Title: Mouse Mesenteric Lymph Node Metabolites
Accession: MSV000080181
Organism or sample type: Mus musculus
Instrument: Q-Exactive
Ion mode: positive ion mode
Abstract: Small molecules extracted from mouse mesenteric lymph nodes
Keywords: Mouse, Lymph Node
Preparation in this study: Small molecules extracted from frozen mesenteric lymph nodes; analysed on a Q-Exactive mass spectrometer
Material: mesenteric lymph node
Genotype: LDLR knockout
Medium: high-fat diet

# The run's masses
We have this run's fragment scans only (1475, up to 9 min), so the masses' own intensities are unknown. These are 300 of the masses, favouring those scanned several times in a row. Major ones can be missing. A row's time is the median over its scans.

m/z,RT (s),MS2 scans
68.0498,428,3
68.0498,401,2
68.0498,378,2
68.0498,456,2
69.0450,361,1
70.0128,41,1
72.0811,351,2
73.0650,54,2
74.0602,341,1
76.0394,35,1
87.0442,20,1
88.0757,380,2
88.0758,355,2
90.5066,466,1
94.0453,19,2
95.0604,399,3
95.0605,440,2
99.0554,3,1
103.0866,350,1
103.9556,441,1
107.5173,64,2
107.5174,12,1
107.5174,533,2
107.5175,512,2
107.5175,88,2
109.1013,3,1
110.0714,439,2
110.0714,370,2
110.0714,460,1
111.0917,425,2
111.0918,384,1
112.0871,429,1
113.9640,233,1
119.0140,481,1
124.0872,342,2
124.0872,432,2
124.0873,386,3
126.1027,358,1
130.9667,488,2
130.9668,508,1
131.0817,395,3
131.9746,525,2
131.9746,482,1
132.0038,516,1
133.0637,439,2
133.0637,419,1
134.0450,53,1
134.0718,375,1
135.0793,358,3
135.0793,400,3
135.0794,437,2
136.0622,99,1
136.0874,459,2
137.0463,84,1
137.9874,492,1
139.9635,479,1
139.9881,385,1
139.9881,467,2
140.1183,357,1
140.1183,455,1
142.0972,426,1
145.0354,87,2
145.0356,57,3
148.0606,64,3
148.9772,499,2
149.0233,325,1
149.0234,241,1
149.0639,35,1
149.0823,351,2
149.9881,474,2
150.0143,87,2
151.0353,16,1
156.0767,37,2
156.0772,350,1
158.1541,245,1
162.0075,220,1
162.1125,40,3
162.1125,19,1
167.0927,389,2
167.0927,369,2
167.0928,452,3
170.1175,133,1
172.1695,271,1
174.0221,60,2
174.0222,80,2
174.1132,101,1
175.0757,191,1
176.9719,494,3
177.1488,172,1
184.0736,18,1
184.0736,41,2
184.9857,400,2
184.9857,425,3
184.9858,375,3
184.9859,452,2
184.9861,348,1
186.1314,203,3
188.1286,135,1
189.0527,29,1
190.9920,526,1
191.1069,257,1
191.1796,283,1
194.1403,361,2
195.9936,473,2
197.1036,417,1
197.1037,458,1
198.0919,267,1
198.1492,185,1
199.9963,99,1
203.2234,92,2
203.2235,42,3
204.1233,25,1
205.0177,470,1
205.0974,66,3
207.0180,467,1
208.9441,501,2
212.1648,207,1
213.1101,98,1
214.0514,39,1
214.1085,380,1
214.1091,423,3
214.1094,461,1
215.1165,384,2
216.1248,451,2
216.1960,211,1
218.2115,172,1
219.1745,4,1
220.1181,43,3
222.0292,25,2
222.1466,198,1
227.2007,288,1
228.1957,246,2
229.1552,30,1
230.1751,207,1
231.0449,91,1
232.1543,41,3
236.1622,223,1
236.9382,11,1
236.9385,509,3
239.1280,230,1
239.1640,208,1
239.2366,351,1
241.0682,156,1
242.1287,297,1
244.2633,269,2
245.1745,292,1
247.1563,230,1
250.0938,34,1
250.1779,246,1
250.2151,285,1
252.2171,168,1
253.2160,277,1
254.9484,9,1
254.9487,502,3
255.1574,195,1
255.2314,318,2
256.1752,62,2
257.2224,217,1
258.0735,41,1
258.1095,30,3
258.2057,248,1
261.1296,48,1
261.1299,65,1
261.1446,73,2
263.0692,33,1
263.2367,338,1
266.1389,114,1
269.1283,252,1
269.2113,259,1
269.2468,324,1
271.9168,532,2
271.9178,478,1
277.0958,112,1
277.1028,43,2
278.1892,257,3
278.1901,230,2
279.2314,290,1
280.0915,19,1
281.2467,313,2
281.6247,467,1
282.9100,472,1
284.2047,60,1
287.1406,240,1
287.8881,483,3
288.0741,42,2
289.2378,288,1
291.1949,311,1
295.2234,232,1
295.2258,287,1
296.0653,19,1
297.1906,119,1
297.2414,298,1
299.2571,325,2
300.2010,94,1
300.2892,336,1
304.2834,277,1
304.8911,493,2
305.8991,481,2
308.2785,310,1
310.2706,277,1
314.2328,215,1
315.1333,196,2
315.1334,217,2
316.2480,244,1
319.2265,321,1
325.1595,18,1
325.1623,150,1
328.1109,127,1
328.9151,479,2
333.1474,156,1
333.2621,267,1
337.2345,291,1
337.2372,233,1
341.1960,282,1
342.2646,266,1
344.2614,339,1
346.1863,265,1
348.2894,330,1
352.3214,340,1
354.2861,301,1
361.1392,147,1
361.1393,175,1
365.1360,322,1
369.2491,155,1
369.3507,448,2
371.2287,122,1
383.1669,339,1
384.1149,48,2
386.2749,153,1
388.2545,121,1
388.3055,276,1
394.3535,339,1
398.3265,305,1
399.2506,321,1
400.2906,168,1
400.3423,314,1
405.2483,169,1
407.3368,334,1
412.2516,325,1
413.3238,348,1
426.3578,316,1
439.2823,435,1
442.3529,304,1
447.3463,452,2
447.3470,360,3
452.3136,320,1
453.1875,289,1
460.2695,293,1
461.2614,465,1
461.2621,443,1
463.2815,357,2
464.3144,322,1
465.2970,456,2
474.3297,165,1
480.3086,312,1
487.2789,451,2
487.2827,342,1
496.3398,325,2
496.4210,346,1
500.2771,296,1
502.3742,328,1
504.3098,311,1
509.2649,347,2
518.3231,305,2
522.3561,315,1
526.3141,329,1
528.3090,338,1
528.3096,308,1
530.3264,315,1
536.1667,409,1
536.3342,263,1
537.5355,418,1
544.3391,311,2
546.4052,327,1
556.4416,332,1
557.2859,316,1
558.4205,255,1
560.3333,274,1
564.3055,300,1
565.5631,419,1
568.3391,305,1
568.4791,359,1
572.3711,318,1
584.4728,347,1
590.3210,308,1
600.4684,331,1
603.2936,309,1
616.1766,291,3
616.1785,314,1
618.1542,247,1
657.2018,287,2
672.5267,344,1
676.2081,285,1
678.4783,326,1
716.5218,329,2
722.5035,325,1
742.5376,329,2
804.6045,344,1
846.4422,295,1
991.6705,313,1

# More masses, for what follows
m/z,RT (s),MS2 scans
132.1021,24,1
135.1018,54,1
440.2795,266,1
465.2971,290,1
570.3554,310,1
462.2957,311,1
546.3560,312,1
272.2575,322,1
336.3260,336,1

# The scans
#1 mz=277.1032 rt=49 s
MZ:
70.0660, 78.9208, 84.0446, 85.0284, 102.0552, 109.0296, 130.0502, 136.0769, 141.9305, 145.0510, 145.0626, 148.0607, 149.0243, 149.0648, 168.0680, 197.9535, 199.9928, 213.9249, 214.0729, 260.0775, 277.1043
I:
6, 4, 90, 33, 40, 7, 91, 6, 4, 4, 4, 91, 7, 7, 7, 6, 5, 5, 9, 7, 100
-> .gamma.-Glutamyl-L-glutamic Acid, C10H16N2O7, [M+H]+, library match (level 2). SMILES NC(CCC(=O)NC(CCC(=O)O)C(=O)O)C(=O)O. Class: Carboxylic acids and derivatives.
Annotated peaks: 70.0660: C4H8N+; 84.0446: C4H6NO+; 85.0284: C4H5O2+; 102.0552: C4H8NO2+ (*CCC(N)C(=O)O); 130.0502: C5H8NO3+ (*C(=O)CCC(N)C(=O)O); 148.0607: C5H10NO4+ (*NC(CCC(=O)O)C(=O)O); 149.0243: C8H5O3+; 260.0775: C10H14NO7+ loss of NH3; 277.1043: precursor

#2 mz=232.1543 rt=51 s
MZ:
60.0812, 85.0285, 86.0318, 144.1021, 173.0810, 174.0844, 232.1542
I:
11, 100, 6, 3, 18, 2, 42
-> CAR 4:0, C11H21NO4, [M+H]+ (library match). Belongs to acylcarnitine.
Annotated peaks: 60.0812: C3H10N+; 85.0285: C4H5O2+; 144.1021: C7H14NO2+ loss of C4H8O2; 173.0810: C8H13O4+ loss of C3H9N; 232.1542: precursor

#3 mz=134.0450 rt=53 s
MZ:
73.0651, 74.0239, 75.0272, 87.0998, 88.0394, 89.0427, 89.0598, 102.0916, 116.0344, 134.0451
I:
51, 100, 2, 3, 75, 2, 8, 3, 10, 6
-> [M+H]+ of C4H7NO4, probably Aspartic acid, NC(CC(=O)O)C(=O)O. Estimated probability 0.81. Likely class: Carboxylic acids and derivatives.
Chance of each structure for C4H7NO4 [M+H]+: 81% Aspartic acid, NC(CC(=O)O)C(=O)O; 19% other
Annotated peaks: 74.0239: C2H4NO2+ loss of C2H4O2; 88.0394: C3H6NO2+ loss of CH2O2; 116.0344: C4H6NO3+ loss of H2O; 134.0451: precursor

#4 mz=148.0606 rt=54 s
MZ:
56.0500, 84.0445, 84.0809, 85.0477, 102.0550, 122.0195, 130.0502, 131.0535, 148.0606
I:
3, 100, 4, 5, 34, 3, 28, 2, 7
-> Level 2: glutamic acid | C5H9NO4 | [M+H]+ | NC(CCC(=O)O)C(=O)O. (Organic acids and derivatives / Carboxylic acids and derivatives).
Annotated peaks: 56.0500: C3H6N+ loss of C2H4O4; 84.0445: C4H6NO+ loss of CH2O2 + H2O; 102.0550: C4H8NO2+ loss of CH2O2; 130.0502: C5H8NO3+ loss of H2O; 148.0606: precursor

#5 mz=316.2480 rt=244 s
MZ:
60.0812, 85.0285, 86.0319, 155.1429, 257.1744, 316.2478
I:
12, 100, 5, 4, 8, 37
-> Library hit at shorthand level: CAR 10:0 | C17H33NO4 | [M+H]+. Belongs to acylcarnitine.
Annotated peaks: 60.0812: C3H10N+; 85.0285: C4H5O2+; 155.1429: C10H19O+; 257.1744: C14H25O4+ loss of C3H9N; 316.2478: precursor

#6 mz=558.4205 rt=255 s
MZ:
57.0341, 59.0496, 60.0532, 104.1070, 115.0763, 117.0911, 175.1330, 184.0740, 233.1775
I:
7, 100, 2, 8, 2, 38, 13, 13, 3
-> [M+NH4]+ of C27H56O10: PPG (9), CC(O)COC(C)COC(C)COC(C)COC(C)COC(C)COC(C)COC(C)COC(C)CO. Estimated probability 0.96. Likely class: Organooxygen compounds.
Chance of each structure for C27H56O10 [M+NH4]+: 96% PPG (9), CC(O)COC(C)COC(C)COC(C)COC(C)COC(C)COC(C)COC(C)COC(C)CO; 4% other
Annotated peaks: 57.0341: C3H5O+; 59.0496: C3H7O+; 117.0911: C6H13O2+; 175.1330: C9H19O3+

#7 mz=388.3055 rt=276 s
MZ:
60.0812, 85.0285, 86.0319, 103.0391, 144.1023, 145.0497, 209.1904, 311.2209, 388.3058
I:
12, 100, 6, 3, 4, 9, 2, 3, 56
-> Fragments are those of a acylcarnitine. Mass fits CAR 14:0;O, C21H41NO5, as [M+H]+.
Annotated peaks: 60.0812: C3H10N+; 85.0285: C4H5O2+; 145.0497: C6H9O4+; 388.3058: precursor

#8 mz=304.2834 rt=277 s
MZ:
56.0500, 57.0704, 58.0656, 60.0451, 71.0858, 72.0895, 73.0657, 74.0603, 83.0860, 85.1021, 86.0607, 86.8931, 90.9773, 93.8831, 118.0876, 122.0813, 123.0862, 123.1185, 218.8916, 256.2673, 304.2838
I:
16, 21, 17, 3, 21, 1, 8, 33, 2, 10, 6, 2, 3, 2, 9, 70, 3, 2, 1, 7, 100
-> [M+H]+ of C17H37NO3; a weak lead is N,N-bis(2-hydroxyethyl)tridecan-1-amine oxide, CCCCCCCCCCCCC[N+]([O-])(CCO)CCO or something close to it. Estimated probability 0.51.
Annotated peaks: 56.0500: C3H6N+; 57.0704: C4H9+; 58.0656: C3H8N+; 71.0858: C5H11+; 73.0657: C4H9O+; 74.0603: C3H8NO+; 85.1021: C6H13+; 86.0607: C4H8NO+; 122.0813: C4H12NO3+; 304.2838: precursor

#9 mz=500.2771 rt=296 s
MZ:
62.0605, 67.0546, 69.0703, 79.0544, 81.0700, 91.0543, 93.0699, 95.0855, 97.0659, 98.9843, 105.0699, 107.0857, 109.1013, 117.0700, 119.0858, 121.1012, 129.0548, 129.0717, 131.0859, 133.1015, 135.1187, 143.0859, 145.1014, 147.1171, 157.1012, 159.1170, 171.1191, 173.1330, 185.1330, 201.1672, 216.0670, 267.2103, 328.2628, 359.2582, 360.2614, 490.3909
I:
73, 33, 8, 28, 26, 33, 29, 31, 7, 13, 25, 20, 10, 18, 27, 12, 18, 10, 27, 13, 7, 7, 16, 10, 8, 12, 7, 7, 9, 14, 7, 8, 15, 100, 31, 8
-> [M+H]+ of LPE 20:5, C25H42NO7P (rule-based lipid annotation).
Annotated peaks: 62.0605: C2H8NO+; 67.0546: C5H7+; 69.0703: C5H9+; 79.0544: C6H7+; 81.0700: C6H9+; 91.0543: C7H7+; 93.0699: C7H9+; 95.0855: C7H11+; 97.0659: C6H9O+; 98.9843: H4O4P+; 105.0699: C8H9+; 107.0857: C8H11+; 109.1013: C8H13+; 117.0700: C9H9+; 119.0858: C9H11+; 121.1012: C9H13+; 129.0548: C6H9O3+; 131.0859: C10H11+; 133.1015: C10H13+; 143.0859: C11H11+; 145.1014: C11H13+; 147.1171: C11H15+; 157.1012: C12H13+; 159.1170: C12H15+; 173.1330: C13H17+; 185.1330: C14H17+; 216.0670: C12H10NO3+; 328.2628: C22H34NO+; 359.2582: C23H35O3+

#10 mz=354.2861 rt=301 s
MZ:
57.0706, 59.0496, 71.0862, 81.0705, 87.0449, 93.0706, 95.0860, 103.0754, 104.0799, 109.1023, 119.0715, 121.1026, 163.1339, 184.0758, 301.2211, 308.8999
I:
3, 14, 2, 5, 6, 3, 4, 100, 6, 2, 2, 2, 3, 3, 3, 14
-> [M+NH4]+ of C17H36O6; best candidate, uncertain: CCCCOCCOCCOCOCCOCCOCCCC. Estimated probability 0.53.
Chance of each structure for C17H36O6 [M+NH4]+: 53% CCCCOCCOCCOCOCCOCCOCCCC; 6% CC(C)COCCOCCOCOCCOCCOCC(C)C; 41% other
Annotated peaks: 59.0496: C3H7O+; 81.0705: C6H9+; 87.0449: C4H7O2+; 95.0860: C7H11+; 103.0754: C5H11O2+

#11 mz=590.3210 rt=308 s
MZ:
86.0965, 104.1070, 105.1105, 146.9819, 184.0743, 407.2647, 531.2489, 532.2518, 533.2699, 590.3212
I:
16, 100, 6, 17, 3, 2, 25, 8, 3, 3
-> Tentatively the lipid LPC 22:6 (C30H50NO7P, [M+Na]+). Estimated probability 0.69.
Annotated peaks: 86.0965: C5H12N+; 104.1070: C5H14NO+; 146.9819: C2H5NaO4P+; 531.2489: C27H41NaO7P+ loss of C3H9N; 590.3212: precursor

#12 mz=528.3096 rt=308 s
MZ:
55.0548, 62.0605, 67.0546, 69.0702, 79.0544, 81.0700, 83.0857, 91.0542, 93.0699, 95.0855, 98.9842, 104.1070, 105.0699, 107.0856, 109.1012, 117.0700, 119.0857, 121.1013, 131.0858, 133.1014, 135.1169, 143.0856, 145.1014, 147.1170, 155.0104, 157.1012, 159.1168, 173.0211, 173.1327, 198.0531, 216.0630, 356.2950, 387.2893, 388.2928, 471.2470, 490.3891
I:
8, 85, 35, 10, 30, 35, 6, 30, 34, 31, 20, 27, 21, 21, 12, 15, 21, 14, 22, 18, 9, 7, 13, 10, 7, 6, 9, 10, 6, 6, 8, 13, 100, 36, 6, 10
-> Lipid: LPE 22:5 (C27H46NO7P, [M+H]+).
Annotated peaks: 55.0548: C4H7+; 62.0605: C2H8NO+; 67.0546: C5H7+; 69.0702: C5H9+; 79.0544: C6H7+; 81.0700: C6H9+; 83.0857: C6H11+; 91.0542: C7H7+; 93.0699: C7H9+; 95.0855: C7H11+; 98.9842: H4O4P+; 105.0699: C8H9+; 107.0856: C8H11+; 109.1012: C8H13+; 117.0700: C9H9+; 119.0857: C9H11+; 121.1013: C9H13+; 131.0858: C10H11+; 133.1014: C10H13+; 135.1169: C10H15+; 143.0856: C11H11+; 145.1014: C11H13+; 147.1170: C11H15+; 155.0104: C3H8O5P+; 157.1012: C12H13+; 159.1168: C12H15+; 173.0211: C3H10O6P+; 173.1327: C13H17+; 198.0531: C5H13NO5P+; 216.0630: C5H15NO6P+; 356.2950: C24H38NO+; 387.2893: C25H39O3+

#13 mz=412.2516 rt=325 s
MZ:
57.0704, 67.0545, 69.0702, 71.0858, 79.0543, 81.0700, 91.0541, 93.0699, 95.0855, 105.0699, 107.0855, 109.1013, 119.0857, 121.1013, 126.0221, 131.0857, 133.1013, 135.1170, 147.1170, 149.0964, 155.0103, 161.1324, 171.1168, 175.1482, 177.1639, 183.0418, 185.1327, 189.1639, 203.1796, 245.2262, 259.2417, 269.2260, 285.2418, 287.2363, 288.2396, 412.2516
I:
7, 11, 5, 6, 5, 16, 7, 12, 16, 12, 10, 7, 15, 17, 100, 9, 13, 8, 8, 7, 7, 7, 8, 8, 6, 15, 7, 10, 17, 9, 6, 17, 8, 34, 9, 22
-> [M+H]+ of FA 20:4 amide of taurine, C22H37NO4S; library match, given at the level the spectrum supports. Compound class: N-acyl amide.
Annotated peaks: 57.0704: C4H9+; 67.0545: C5H7+; 69.0702: C5H9+; 79.0543: C6H7+; 81.0700: C6H9+; 91.0541: C7H7+; 93.0699: C7H9+; 95.0855: C7H11+; 105.0699: C8H9+; 107.0855: C8H11+; 109.1013: C8H13+; 119.0857: C9H11+; 121.1013: C9H13+; 126.0221: C2H8NO3S+; 131.0857: C10H11+; 133.1013: C10H13+; 135.1170: C10H15+; 147.1170: C11H15+; 149.0964: C10H13O+; 161.1324: C12H17+; 171.1168: C13H15+; 175.1482: C13H19+; 177.1639: C13H21+; 185.1327: C14H17+; 189.1639: C14H21+; 203.1796: C15H23+; 245.2262: C18H29+; 259.2417: C19H31+; 269.2260: C20H29+; 287.2363: C20H31O+; 412.2516: precursor

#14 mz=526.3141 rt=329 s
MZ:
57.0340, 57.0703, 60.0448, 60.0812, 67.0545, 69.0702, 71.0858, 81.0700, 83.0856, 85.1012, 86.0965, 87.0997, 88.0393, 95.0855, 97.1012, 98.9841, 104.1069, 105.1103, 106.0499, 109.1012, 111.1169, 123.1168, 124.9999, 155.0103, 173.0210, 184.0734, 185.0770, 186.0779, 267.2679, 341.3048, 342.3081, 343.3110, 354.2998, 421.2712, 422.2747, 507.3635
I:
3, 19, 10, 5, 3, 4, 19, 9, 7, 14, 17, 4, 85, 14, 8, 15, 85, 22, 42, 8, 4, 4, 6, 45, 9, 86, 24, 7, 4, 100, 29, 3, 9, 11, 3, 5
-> Tentatively the lipid LPS 18:0 (C24H48NO9P, [M+H]+). This scan alone may not settle the call. Estimated probability 0.63.
Annotated peaks: 57.0703: C4H9+; 60.0448: C2H6NO+; 60.0812: C3H10N+; 69.0702: C5H9+; 71.0858: C5H11+; 81.0700: C6H9+; 83.0856: C6H11+; 85.1012: C6H13+; 86.0965: C5H12N+; 88.0393: C3H6NO2+; 95.0855: C7H11+; 97.1012: C7H13+; 98.9841: H4O4P+; 104.1069: C5H14NO+; 106.0499: C3H8NO3+; 109.1012: C8H13+; 123.1168: C9H15+; 124.9999: C2H6O4P+; 155.0103: C3H8O5P+; 173.0210: C3H10O6P+; 184.0734: C5H15NO4P+; 341.3048: C21H41O3+; 354.2998: C21H40NO3+; 421.2712: C21H42O6P+

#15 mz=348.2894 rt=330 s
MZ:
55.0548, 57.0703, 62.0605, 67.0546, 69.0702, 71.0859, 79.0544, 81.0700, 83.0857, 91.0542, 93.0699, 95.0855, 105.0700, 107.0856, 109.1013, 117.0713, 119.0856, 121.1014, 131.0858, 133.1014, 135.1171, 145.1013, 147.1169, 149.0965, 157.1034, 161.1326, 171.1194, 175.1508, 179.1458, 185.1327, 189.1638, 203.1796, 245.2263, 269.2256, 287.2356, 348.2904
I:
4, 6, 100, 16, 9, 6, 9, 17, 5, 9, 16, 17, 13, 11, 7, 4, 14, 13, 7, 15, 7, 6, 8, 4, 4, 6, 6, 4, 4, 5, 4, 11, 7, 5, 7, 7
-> Level 3: NAE 20:4 | C22H37NO2 | [M+H]+.
Annotated peaks: 57.0703: C4H9+; 62.0605: C2H8NO+; 67.0546: C5H7+; 69.0702: C5H9+; 71.0859: C5H11+; 79.0544: C6H7+; 81.0700: C6H9+; 83.0857: C6H11+; 91.0542: C7H7+; 93.0699: C7H9+; 95.0855: C7H11+; 105.0700: C8H9+; 107.0856: C8H11+; 109.1013: C8H13+; 119.0856: C9H11+; 121.1014: C9H13+; 131.0858: C10H11+; 133.1014: C10H13+; 135.1171: C10H15+; 145.1013: C11H13+; 147.1169: C11H15+; 161.1326: C12H17+; 185.1327: C14H17+; 189.1638: C14H21+; 203.1796: C15H23+; 245.2263: C18H29+; 269.2256: C20H29+; 287.2356: C20H31O+ loss of C2H7NO; 348.2904: precursor

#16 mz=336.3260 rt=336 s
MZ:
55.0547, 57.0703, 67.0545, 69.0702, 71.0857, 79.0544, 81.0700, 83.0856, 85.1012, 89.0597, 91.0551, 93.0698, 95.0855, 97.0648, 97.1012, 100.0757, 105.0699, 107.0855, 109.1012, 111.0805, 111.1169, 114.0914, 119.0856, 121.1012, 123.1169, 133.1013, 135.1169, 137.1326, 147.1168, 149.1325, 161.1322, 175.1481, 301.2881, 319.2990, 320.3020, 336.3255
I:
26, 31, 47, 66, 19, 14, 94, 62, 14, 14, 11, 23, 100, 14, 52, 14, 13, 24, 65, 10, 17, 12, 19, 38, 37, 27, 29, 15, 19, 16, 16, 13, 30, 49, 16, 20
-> Tentatively the lipid FA 22:2 amide (C22H41NO, [M+H]+). Estimated probability 0.61.
Annotated peaks: 55.0547: C4H7+; 57.0703: C4H9+; 67.0545: C5H7+; 69.0702: C5H9+; 71.0857: C5H11+; 79.0544: C6H7+; 81.0700: C6H9+; 83.0856: C6H11+; 85.1012: C6H13+; 91.0551: C7H7+; 93.0698: C7H9+; 95.0855: C7H11+; 97.0648: C6H9O+; 97.1012: C7H13+; 100.0757: C5H10NO+; 105.0699: C8H9+; 107.0855: C8H11+; 109.1012: C8H13+; 111.0805: C7H11O+; 111.1169: C8H15+; 114.0914: C6H12NO+; 119.0856: C9H11+; 121.1012: C9H13+; 123.1169: C9H15+; 133.1013: C10H13+; 135.1169: C10H15+; 137.1326: C10H17+; 147.1168: C11H15+; 149.1325: C11H17+; 161.1322: C12H17+; 175.1481: C13H19+; 301.2881: C22H37+ loss of H2O + NH3; 319.2990: C22H39O+ loss of NH3; 336.3255: precursor

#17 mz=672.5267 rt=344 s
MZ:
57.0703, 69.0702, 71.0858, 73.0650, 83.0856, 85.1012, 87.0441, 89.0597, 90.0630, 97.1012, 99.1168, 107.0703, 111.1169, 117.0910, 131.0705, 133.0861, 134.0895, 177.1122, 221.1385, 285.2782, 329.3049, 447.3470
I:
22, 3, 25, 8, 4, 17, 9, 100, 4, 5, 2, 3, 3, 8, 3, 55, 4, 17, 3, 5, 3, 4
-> [M+NH4]+ of C34H70O11; a weak lead is CCCCCCCCCCCCCCOCCOCCOCCOCCOCCOCCOCCOCCOCCOCCO or something close to it. Estimated probability 0.59. Likely class: Organooxygen compounds.
Annotated peaks: 57.0703: C4H9+; 71.0858: C5H11+; 73.0650: C4H9O+; 83.0856: C6H11+; 85.1012: C6H13+; 87.0441: C4H7O2+; 89.0597: C4H9O2+; 97.1012: C7H13+; 117.0910: C6H13O2+; 133.0861: C6H13O3+; 177.1122: C8H17O4+; 285.2782: C18H37O2+

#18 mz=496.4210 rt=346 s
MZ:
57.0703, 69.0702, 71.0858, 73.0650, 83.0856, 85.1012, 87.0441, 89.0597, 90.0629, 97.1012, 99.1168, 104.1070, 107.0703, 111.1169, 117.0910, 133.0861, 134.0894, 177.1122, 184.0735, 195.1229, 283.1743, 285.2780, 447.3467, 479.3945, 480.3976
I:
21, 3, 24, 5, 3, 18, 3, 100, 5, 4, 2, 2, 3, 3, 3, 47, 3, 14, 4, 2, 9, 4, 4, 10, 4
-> [M+NH4]+ of C26H54O7; a weak lead is 3,6,9,12,15,18-Hexaoxadotriacontan-1-ol, CCCCCCCCCCCCCCOCCOCCOCCOCCOCCOCCO or something close to it. Estimated probability 0.58. Likely class: Organooxygen compounds.
Annotated peaks: 57.0703: C4H9+; 71.0858: C5H11+; 73.0650: C4H9O+; 85.1012: C6H13+; 97.1012: C7H13+; 283.1743: C12H27O7+; 479.3945: C26H55O7+ loss of NH3

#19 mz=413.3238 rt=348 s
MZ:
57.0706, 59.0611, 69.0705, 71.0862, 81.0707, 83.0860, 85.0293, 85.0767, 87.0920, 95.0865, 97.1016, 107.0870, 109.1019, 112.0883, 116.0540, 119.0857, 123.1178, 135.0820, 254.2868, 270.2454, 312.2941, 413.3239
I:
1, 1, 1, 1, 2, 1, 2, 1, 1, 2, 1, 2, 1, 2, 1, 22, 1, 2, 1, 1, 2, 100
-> [M+Na]+ of C22H46O5; a weak lead is 2-[2-[2-(2-tetradecoxyethoxy)ethoxy]ethoxy]ethanol, CCCCCCCCCCCCCCOCCOCCOCCOCCO or something close to it. Estimated probability 0.63. Likely class: Organooxygen compounds. This ion alone may not settle the call.
Annotated peaks: 57.0706: C4H9+; 69.0705: C5H9+; 71.0862: C5H11+; 81.0707: C6H9+; 85.0293: C4H5O2+; 95.0865: C7H11+; 119.0857: C9H11+; 413.3239: precursor

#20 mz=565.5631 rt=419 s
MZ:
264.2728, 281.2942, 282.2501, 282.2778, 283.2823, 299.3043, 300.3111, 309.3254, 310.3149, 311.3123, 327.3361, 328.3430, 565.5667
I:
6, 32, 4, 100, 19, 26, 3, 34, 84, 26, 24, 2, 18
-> Likely N-[2-(hexadecanoylamino)ethyl]octadecanamide, CCCCCCCCCCCCCCCCCC(=O)NCCNC(=O)CCCCCCCCCCCCCCC or a close isomer (C36H72N2O2, [M+H]+). Estimated probability 0.73. Likely class: Fatty Acyls.
Annotated peaks: 281.2942: C18H37N2+; 282.2778: C18H36NO+; 299.3043: C18H39N2O+; 309.3254: C20H41N2+; 327.3361: C20H43N2O+; 565.5667: precursor

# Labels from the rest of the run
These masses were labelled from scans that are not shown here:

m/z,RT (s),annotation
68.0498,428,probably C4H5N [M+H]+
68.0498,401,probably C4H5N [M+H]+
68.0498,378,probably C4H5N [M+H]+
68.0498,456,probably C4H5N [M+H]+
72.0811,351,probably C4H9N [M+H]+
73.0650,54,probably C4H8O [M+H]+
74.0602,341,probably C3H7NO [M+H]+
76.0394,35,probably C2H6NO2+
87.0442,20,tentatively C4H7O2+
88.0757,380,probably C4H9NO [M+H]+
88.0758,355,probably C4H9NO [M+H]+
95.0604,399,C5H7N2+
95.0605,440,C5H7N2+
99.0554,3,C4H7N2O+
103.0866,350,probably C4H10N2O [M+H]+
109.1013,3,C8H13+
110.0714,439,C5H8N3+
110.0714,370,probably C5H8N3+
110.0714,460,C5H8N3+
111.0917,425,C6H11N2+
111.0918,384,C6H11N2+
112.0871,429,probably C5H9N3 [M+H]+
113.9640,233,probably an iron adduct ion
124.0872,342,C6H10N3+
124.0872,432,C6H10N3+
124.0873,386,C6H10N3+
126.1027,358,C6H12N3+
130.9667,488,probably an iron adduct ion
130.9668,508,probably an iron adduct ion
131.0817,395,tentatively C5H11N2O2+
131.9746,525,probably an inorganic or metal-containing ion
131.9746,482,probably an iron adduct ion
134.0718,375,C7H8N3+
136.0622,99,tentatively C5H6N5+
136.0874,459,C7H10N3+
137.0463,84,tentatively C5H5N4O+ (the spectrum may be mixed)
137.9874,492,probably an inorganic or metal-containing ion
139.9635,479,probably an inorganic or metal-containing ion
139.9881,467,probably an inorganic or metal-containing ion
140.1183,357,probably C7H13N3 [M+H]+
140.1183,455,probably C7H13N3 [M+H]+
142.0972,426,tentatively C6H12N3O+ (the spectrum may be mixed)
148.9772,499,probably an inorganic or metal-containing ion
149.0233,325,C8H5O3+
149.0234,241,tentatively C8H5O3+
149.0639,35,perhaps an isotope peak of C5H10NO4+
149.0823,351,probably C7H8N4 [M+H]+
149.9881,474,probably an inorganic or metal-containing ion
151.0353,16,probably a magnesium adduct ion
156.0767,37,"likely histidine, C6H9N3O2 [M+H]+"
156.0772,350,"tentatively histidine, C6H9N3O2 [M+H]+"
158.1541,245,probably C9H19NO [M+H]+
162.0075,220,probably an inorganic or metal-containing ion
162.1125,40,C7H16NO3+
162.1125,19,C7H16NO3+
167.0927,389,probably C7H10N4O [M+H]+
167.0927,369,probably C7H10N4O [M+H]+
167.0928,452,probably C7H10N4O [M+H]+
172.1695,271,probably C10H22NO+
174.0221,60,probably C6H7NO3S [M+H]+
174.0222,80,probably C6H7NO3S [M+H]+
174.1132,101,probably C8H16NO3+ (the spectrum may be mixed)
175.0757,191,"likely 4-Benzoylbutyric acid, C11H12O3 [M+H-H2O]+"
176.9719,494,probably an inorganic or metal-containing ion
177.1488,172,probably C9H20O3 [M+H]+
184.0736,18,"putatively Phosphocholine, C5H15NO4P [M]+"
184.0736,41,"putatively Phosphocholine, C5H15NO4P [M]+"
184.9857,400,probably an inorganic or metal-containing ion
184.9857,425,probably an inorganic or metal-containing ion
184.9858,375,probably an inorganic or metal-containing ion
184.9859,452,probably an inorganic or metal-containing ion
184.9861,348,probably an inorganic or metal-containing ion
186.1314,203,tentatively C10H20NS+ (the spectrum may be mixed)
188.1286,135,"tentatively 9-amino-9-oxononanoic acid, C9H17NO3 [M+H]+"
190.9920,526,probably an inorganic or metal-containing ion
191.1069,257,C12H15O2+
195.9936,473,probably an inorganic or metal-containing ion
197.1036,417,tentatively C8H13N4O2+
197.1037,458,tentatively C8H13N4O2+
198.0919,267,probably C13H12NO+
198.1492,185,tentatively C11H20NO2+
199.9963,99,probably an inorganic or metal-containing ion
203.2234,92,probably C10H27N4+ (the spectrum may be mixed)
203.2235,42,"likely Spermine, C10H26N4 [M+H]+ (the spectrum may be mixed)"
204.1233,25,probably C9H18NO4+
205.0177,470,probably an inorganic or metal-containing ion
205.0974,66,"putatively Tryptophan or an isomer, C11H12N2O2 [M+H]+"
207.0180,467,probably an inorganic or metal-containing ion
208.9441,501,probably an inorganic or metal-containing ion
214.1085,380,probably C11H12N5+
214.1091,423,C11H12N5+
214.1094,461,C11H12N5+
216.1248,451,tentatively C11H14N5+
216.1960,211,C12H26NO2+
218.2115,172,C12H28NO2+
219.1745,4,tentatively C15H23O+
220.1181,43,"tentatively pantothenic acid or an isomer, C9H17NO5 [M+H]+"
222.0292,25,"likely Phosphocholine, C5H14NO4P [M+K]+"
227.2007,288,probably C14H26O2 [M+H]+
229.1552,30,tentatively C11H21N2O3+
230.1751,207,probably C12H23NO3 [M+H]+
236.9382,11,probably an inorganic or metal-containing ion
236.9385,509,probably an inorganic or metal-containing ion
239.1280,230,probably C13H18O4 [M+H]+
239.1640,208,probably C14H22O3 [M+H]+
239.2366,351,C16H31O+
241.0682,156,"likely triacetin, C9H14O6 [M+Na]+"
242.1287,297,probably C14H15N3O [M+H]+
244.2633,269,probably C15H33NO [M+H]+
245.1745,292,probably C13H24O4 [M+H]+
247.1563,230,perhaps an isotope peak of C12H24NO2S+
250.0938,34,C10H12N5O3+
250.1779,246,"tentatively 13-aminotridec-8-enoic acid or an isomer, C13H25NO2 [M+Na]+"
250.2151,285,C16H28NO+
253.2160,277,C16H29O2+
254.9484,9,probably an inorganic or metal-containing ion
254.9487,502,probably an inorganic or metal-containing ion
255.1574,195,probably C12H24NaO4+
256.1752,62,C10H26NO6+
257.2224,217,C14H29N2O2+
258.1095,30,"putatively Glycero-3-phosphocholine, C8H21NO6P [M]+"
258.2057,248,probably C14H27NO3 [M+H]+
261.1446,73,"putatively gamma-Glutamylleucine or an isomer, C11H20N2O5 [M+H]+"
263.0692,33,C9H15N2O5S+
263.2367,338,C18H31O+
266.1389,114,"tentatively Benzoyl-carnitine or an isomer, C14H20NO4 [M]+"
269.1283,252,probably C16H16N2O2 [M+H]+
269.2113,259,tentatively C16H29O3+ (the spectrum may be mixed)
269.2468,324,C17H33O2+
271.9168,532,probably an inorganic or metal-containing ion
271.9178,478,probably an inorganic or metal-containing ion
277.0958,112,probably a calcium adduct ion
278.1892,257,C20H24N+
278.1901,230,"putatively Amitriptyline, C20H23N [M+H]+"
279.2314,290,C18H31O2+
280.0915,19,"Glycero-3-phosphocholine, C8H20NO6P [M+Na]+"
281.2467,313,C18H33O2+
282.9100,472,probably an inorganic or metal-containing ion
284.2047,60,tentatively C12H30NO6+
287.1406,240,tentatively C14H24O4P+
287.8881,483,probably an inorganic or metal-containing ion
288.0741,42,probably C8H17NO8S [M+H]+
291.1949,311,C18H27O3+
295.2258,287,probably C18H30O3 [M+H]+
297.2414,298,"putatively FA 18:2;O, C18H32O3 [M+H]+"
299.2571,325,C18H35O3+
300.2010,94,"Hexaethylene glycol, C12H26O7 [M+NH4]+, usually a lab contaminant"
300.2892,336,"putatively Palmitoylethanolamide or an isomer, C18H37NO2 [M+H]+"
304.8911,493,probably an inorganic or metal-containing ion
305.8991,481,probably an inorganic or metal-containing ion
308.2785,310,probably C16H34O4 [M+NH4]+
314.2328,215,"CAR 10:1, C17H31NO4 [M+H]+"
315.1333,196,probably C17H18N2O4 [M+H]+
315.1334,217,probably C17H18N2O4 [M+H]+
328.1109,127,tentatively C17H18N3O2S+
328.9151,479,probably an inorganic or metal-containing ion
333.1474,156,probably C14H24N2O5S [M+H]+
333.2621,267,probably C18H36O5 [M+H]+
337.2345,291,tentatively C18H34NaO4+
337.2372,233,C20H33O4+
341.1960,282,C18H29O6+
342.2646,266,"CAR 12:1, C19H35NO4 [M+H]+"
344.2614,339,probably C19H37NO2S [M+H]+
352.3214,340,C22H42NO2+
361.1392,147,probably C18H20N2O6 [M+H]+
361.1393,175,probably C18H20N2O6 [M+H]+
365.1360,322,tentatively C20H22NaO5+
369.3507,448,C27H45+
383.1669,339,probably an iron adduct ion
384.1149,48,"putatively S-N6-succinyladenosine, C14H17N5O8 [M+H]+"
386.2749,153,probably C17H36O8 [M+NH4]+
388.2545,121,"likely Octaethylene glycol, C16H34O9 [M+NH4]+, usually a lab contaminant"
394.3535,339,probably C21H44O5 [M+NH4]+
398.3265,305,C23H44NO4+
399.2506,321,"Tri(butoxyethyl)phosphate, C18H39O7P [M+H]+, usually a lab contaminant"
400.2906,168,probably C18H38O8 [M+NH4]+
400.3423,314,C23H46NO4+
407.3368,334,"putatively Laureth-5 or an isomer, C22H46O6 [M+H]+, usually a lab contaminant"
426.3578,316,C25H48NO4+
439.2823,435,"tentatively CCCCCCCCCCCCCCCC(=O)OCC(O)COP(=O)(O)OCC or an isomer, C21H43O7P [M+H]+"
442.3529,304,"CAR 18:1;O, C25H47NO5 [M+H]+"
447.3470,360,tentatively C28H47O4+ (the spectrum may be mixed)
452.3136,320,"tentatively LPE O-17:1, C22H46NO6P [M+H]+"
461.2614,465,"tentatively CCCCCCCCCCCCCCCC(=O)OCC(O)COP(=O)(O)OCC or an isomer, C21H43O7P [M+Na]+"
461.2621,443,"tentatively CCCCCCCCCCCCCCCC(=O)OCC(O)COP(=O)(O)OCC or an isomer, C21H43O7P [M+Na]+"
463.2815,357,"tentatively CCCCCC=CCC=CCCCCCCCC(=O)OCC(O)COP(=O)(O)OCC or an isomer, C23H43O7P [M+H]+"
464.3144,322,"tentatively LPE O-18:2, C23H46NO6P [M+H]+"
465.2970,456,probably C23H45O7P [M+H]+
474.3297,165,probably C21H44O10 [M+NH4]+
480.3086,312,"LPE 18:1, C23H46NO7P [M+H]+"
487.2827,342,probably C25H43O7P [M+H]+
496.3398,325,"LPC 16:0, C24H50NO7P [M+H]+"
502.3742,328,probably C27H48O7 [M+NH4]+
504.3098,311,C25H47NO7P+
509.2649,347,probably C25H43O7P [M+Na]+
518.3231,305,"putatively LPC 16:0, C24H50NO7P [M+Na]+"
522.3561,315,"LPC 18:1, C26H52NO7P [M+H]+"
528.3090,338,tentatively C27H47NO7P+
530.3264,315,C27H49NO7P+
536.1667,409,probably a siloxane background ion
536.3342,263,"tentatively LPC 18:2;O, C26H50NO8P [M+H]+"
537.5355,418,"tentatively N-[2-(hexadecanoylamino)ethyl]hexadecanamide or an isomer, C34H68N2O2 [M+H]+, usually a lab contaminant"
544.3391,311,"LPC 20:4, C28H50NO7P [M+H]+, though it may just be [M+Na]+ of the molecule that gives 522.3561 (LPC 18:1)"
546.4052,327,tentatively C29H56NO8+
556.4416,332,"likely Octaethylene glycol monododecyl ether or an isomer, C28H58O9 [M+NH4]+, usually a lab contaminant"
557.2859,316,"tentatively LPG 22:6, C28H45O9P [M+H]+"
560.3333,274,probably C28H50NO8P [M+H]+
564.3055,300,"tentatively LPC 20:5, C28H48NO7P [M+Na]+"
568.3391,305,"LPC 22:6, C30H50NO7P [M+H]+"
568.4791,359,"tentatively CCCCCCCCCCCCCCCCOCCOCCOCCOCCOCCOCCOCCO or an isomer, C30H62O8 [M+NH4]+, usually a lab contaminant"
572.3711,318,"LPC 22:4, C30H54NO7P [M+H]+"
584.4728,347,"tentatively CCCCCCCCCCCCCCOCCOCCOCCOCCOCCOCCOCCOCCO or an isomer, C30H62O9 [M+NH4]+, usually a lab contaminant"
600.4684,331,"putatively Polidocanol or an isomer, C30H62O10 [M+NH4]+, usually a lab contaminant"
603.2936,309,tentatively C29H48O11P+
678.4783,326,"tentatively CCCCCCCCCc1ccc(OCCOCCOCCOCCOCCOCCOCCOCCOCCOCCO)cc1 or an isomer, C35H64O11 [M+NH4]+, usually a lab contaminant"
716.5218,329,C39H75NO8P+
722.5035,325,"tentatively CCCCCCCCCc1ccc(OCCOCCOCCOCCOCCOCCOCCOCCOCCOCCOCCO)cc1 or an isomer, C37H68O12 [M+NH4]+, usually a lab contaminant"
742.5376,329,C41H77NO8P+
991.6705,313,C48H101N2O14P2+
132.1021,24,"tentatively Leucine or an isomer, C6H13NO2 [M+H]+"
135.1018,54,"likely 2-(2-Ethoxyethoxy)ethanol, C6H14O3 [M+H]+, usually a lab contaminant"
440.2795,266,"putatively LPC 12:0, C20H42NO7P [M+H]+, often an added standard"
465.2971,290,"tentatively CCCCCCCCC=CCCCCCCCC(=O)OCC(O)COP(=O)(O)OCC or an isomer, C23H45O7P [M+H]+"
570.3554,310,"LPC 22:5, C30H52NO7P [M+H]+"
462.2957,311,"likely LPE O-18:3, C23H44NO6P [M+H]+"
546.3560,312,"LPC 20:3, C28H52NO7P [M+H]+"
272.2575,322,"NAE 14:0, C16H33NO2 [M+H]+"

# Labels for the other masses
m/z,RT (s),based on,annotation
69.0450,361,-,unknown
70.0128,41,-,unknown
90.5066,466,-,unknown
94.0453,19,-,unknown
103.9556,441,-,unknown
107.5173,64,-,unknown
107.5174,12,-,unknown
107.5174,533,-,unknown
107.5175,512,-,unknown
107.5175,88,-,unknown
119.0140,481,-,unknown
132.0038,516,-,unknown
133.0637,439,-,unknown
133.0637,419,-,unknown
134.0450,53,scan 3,"likely Aspartic acid, C4H7NO4 [M+H]+"
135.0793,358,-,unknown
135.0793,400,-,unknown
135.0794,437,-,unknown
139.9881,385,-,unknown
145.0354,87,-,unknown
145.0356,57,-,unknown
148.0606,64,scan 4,"putatively glutamic acid, C5H9NO4 [M+H]+"
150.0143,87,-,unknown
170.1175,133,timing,probably [M+H-H2O]+ of the molecule that gives 188.1286 (tentatively 9-amino-9-oxononanoic acid)
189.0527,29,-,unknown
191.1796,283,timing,probably [M+H-2H2O]+ of the molecule that gives 227.2007 (C14H26O2)
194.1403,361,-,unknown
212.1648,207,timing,probably [M+H-H2O]+ of the molecule that gives 230.1751 (C12H23NO3)
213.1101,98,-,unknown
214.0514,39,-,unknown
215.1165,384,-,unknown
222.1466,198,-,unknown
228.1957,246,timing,probably [M+H]+ of the molecule that gives 250.1779 (tentatively 13-aminotridec-8-enoic acid or an isomer)
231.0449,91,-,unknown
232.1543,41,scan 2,"putatively CAR 4:0, C11H21NO4 [M+H]+"
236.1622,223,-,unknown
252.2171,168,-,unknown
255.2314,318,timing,probably [M+H-NH3]+ of the molecule that gives 272.2575 (NAE 14:0)
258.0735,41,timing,probably [M+K]+ of the molecule that gives 220.1181 (tentatively pantothenic acid or an isomer)
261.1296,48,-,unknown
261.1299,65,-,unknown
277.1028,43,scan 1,"putatively .gamma.-Glutamyl-L-glutamic Acid, C10H16N2O7 [M+H]+"
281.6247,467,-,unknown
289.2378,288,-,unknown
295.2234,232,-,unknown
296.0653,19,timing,probably [M+K]+ of the molecule that gives 280.0915 (Glycero-3-phosphocholine)
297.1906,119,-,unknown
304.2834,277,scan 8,"tentatively N,N-bis(2-hydroxyethyl)tridecan-1-amine oxide or an isomer, C17H37NO3 [M+H]+, usually a lab contaminant"
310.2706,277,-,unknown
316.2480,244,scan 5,"putatively CAR 10:0, C17H33NO4 [M+H]+"
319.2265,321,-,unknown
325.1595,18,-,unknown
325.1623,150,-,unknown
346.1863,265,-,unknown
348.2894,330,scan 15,"NAE 20:4, C22H37NO2 [M+H]+"
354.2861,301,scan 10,"tentatively CCCCOCCOCCOCOCCOCCOCCCC, C17H36O6 [M+NH4]+, usually a lab contaminant"
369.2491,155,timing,probably [M+H]+ of the molecule that gives 386.2749 (C17H36O8)
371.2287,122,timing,"probably [M+H]+ of the molecule that gives 388.2545 (likely Octaethylene glycol), usually a lab contaminant"
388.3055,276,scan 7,"CAR 14:0;O, C21H41NO5 [M+H]+"
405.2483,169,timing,probably [M+Na]+ of the molecule that gives 400.2906 (C18H38O8)
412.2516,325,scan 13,"putatively FA 20:4 amide of taurine, C22H37NO4S [M+H]+"
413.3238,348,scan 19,"tentatively 2-[2-[2-(2-tetradecoxyethoxy)ethoxy]ethoxy]ethanol or an isomer, C22H46O5 [M+Na]+, usually a lab contaminant"
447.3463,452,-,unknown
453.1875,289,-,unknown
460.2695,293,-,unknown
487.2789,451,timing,probably [M+Na]+ of the molecule that gives 465.2970 (C23H45O7P)
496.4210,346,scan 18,"tentatively 3,6,9,12,15,18-Hexaoxadotriacontan-1-ol or an isomer, C26H54O7 [M+NH4]+, usually a lab contaminant"
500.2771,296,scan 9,"LPE 20:5, C25H42NO7P [M+H]+"
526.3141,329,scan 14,"tentatively LPS 18:0, C24H48NO9P [M+H]+"
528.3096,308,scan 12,"LPE 22:5, C27H46NO7P [M+H]+"
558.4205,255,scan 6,"PPG (9), C27H56O10 [M+NH4]+, usually a lab contaminant"
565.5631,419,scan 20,"likely N-[2-(hexadecanoylamino)ethyl]octadecanamide or an isomer, C36H72N2O2 [M+H]+, usually a lab contaminant"
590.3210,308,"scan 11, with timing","tentatively LPC 22:6, C30H50NO7P [M+Na]+, though it may just be [M+2Na-H]+ of the molecule that gives 546.3560 (LPC 20:3)"
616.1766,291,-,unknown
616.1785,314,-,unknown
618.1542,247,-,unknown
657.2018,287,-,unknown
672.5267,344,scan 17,"tentatively CCCCCCCCCCCCCCOCCOCCOCCOCCOCCOCCOCCOCCOCCOCCO or an isomer, C34H70O11 [M+NH4]+, usually a lab contaminant"
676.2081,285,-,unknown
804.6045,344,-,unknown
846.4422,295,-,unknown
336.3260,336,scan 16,"tentatively FA 22:2 amide, C22H41NO [M+H]+, usually a lab contaminant"

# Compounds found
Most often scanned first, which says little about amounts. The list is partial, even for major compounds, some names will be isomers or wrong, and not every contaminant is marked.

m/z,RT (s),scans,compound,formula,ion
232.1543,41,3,putatively CAR 4:0,C11H21NO4,[M+H]+
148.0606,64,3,putatively glutamic acid,C5H9NO4,[M+H]+
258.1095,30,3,putatively Glycero-3-phosphocholine,C8H21NO6P,[M]+
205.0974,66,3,putatively Tryptophan or an isomer,C11H12N2O2,[M+H]+
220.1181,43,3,tentatively pantothenic acid or an isomer,C9H17NO5,[M+H]+
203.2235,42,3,likely Spermine (the spectrum may be mixed),C10H26N4,[M+H]+
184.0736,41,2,putatively Phosphocholine,C5H15NO4P,[M]+
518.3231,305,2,putatively LPC 16:0,C24H50NO7P,[M+Na]+
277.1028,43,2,putatively .gamma.-Glutamyl-L-glutamic Acid,C10H16N2O7,[M+H]+
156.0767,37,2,likely histidine,C6H9N3O2,[M+H]+
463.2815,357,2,tentatively CCCCCC=CCC=CCCCCCCCC(=O)OCC(O)COP(=O)(O)OCC or an isomer,C23H43O7P,[M+H]+
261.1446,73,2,putatively gamma-Glutamylleucine or an isomer,C11H20N2O5,[M+H]+
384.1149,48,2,putatively S-N6-succinyladenosine,C14H17N5O8,[M+H]+
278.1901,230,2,putatively Amitriptyline,C20H23N,[M+H]+
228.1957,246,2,tentatively 13-aminotridec-8-enoic acid or an isomer,C13H25NO2,probably [M+H]+
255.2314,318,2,NAE 14:0,C16H33NO2,probably [M+H-NH3]+
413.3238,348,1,"tentatively 2-[2-[2-(2-tetradecoxyethoxy)ethoxy]ethoxy]ethanol or an isomer, usually a lab contaminant",C22H46O5,[M+Na]+
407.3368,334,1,"putatively Laureth-5 or an isomer, usually a lab contaminant",C22H46O6,[M+H]+
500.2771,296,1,LPE 20:5,C25H42NO7P,[M+H]+
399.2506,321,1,"Tri(butoxyethyl)phosphate, usually a lab contaminant",C18H39O7P,[M+H]+
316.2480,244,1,putatively CAR 10:0,C17H33NO4,[M+H]+
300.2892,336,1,putatively Palmitoylethanolamide or an isomer,C18H37NO2,[M+H]+
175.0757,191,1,likely 4-Benzoylbutyric acid,C11H12O3,[M+H-H2O]+
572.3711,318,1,LPC 22:4,C30H54NO7P,[M+H]+
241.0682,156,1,likely triacetin,C9H14O6,[M+Na]+
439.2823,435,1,tentatively CCCCCCCCCCCCCCCC(=O)OCC(O)COP(=O)(O)OCC or an isomer,C21H43O7P,[M+H]+
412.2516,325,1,putatively FA 20:4 amide of taurine,C22H37NO4S,[M+H]+
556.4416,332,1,"likely Octaethylene glycol monododecyl ether or an isomer, usually a lab contaminant",C28H58O9,[M+NH4]+
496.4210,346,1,"tentatively 3,6,9,12,15,18-Hexaoxadotriacontan-1-ol or an isomer, usually a lab contaminant",C26H54O7,[M+NH4]+
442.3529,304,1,CAR 18:1;O,C25H47NO5,[M+H]+
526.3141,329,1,tentatively LPS 18:0,C24H48NO9P,[M+H]+
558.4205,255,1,"PPG (9), usually a lab contaminant",C27H56O10,[M+NH4]+
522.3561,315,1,LPC 18:1,C26H52NO7P,[M+H]+
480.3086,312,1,LPE 18:1,C23H46NO7P,[M+H]+
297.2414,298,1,putatively FA 18:2;O,C18H32O3,[M+H]+
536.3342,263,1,tentatively LPC 18:2;O,C26H50NO8P,[M+H]+
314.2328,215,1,CAR 10:1,C17H31NO4,[M+H]+
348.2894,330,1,NAE 20:4,C22H37NO2,[M+H]+
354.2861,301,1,"tentatively CCCCOCCOCCOCOCCOCCOCCCC, usually a lab contaminant",C17H36O6,[M+NH4]+
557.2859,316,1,tentatively LPG 22:6,C28H45O9P,[M+H]+
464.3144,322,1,tentatively LPE O-18:2,C23H46NO6P,[M+H]+
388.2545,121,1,"likely Octaethylene glycol, usually a lab contaminant",C16H34O9,[M+NH4]+
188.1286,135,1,tentatively 9-amino-9-oxononanoic acid,C9H17NO3,[M+H]+
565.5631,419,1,"likely N-[2-(hexadecanoylamino)ethyl]octadecanamide or an isomer, usually a lab contaminant",C36H72N2O2,[M+H]+
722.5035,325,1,"tentatively CCCCCCCCCc1ccc(OCCOCCOCCOCCOCCOCCOCCOCCOCCOCCOCCO)cc1 or an isomer, usually a lab contaminant",C37H68O12,[M+NH4]+
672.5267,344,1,"tentatively CCCCCCCCCCCCCCOCCOCCOCCOCCOCCOCCOCCOCCOCCOCCO or an isomer, usually a lab contaminant",C34H70O11,[M+NH4]+
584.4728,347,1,"tentatively CCCCCCCCCCCCCCOCCOCCOCCOCCOCCOCCOCCOCCO or an isomer, usually a lab contaminant",C30H62O9,[M+NH4]+
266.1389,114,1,tentatively Benzoyl-carnitine or an isomer,C14H20NO4,[M]+
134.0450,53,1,likely Aspartic acid,C4H7NO4,[M+H]+
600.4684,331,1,"putatively Polidocanol or an isomer, usually a lab contaminant",C30H62O10,[M+NH4]+
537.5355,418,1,"tentatively N-[2-(hexadecanoylamino)ethyl]hexadecanamide or an isomer, usually a lab contaminant",C34H68N2O2,[M+H]+
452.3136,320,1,tentatively LPE O-17:1,C22H46NO6P,[M+H]+
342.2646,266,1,CAR 12:1,C19H35NO4,[M+H]+
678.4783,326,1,"tentatively CCCCCCCCCc1ccc(OCCOCCOCCOCCOCCOCCOCCOCCOCCOCCO)cc1 or an isomer, usually a lab contaminant",C35H64O11,[M+NH4]+
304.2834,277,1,"tentatively N,N-bis(2-hydroxyethyl)tridecan-1-amine oxide or an isomer, usually a lab contaminant",C17H37NO3,[M+H]+
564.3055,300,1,tentatively LPC 20:5,C28H48NO7P,[M+Na]+
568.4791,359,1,"tentatively CCCCCCCCCCCCCCCCOCCOCCOCCOCCOCCOCCOCCO or an isomer, usually a lab contaminant",C30H62O8,[M+NH4]+
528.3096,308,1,LPE 22:5,C27H46NO7P,[M+H]+
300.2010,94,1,"Hexaethylene glycol, usually a lab contaminant",C12H26O7,[M+NH4]+
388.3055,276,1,CAR 14:0;O,C21H41NO5,[M+H]+
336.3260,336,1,"tentatively FA 22:2 amide, usually a lab contaminant",C22H41NO,[M+H]+
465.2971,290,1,tentatively CCCCCCCCC=CCCCCCCCC(=O)OCC(O)COP(=O)(O)OCC or an isomer,C23H45O7P,[M+H]+
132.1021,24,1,tentatively Leucine or an isomer,C6H13NO2,[M+H]+
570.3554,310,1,LPC 22:5,C30H52NO7P,[M+H]+
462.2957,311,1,likely LPE O-18:3,C23H44NO6P,[M+H]+
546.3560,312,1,LPC 20:3,C28H52NO7P,[M+H]+
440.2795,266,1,"putatively LPC 12:0, often an added standard",C20H42NO7P,[M+H]+
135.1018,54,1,"likely 2-(2-Ethoxyethoxy)ethanol, usually a lab contaminant",C6H14O3,[M+H]+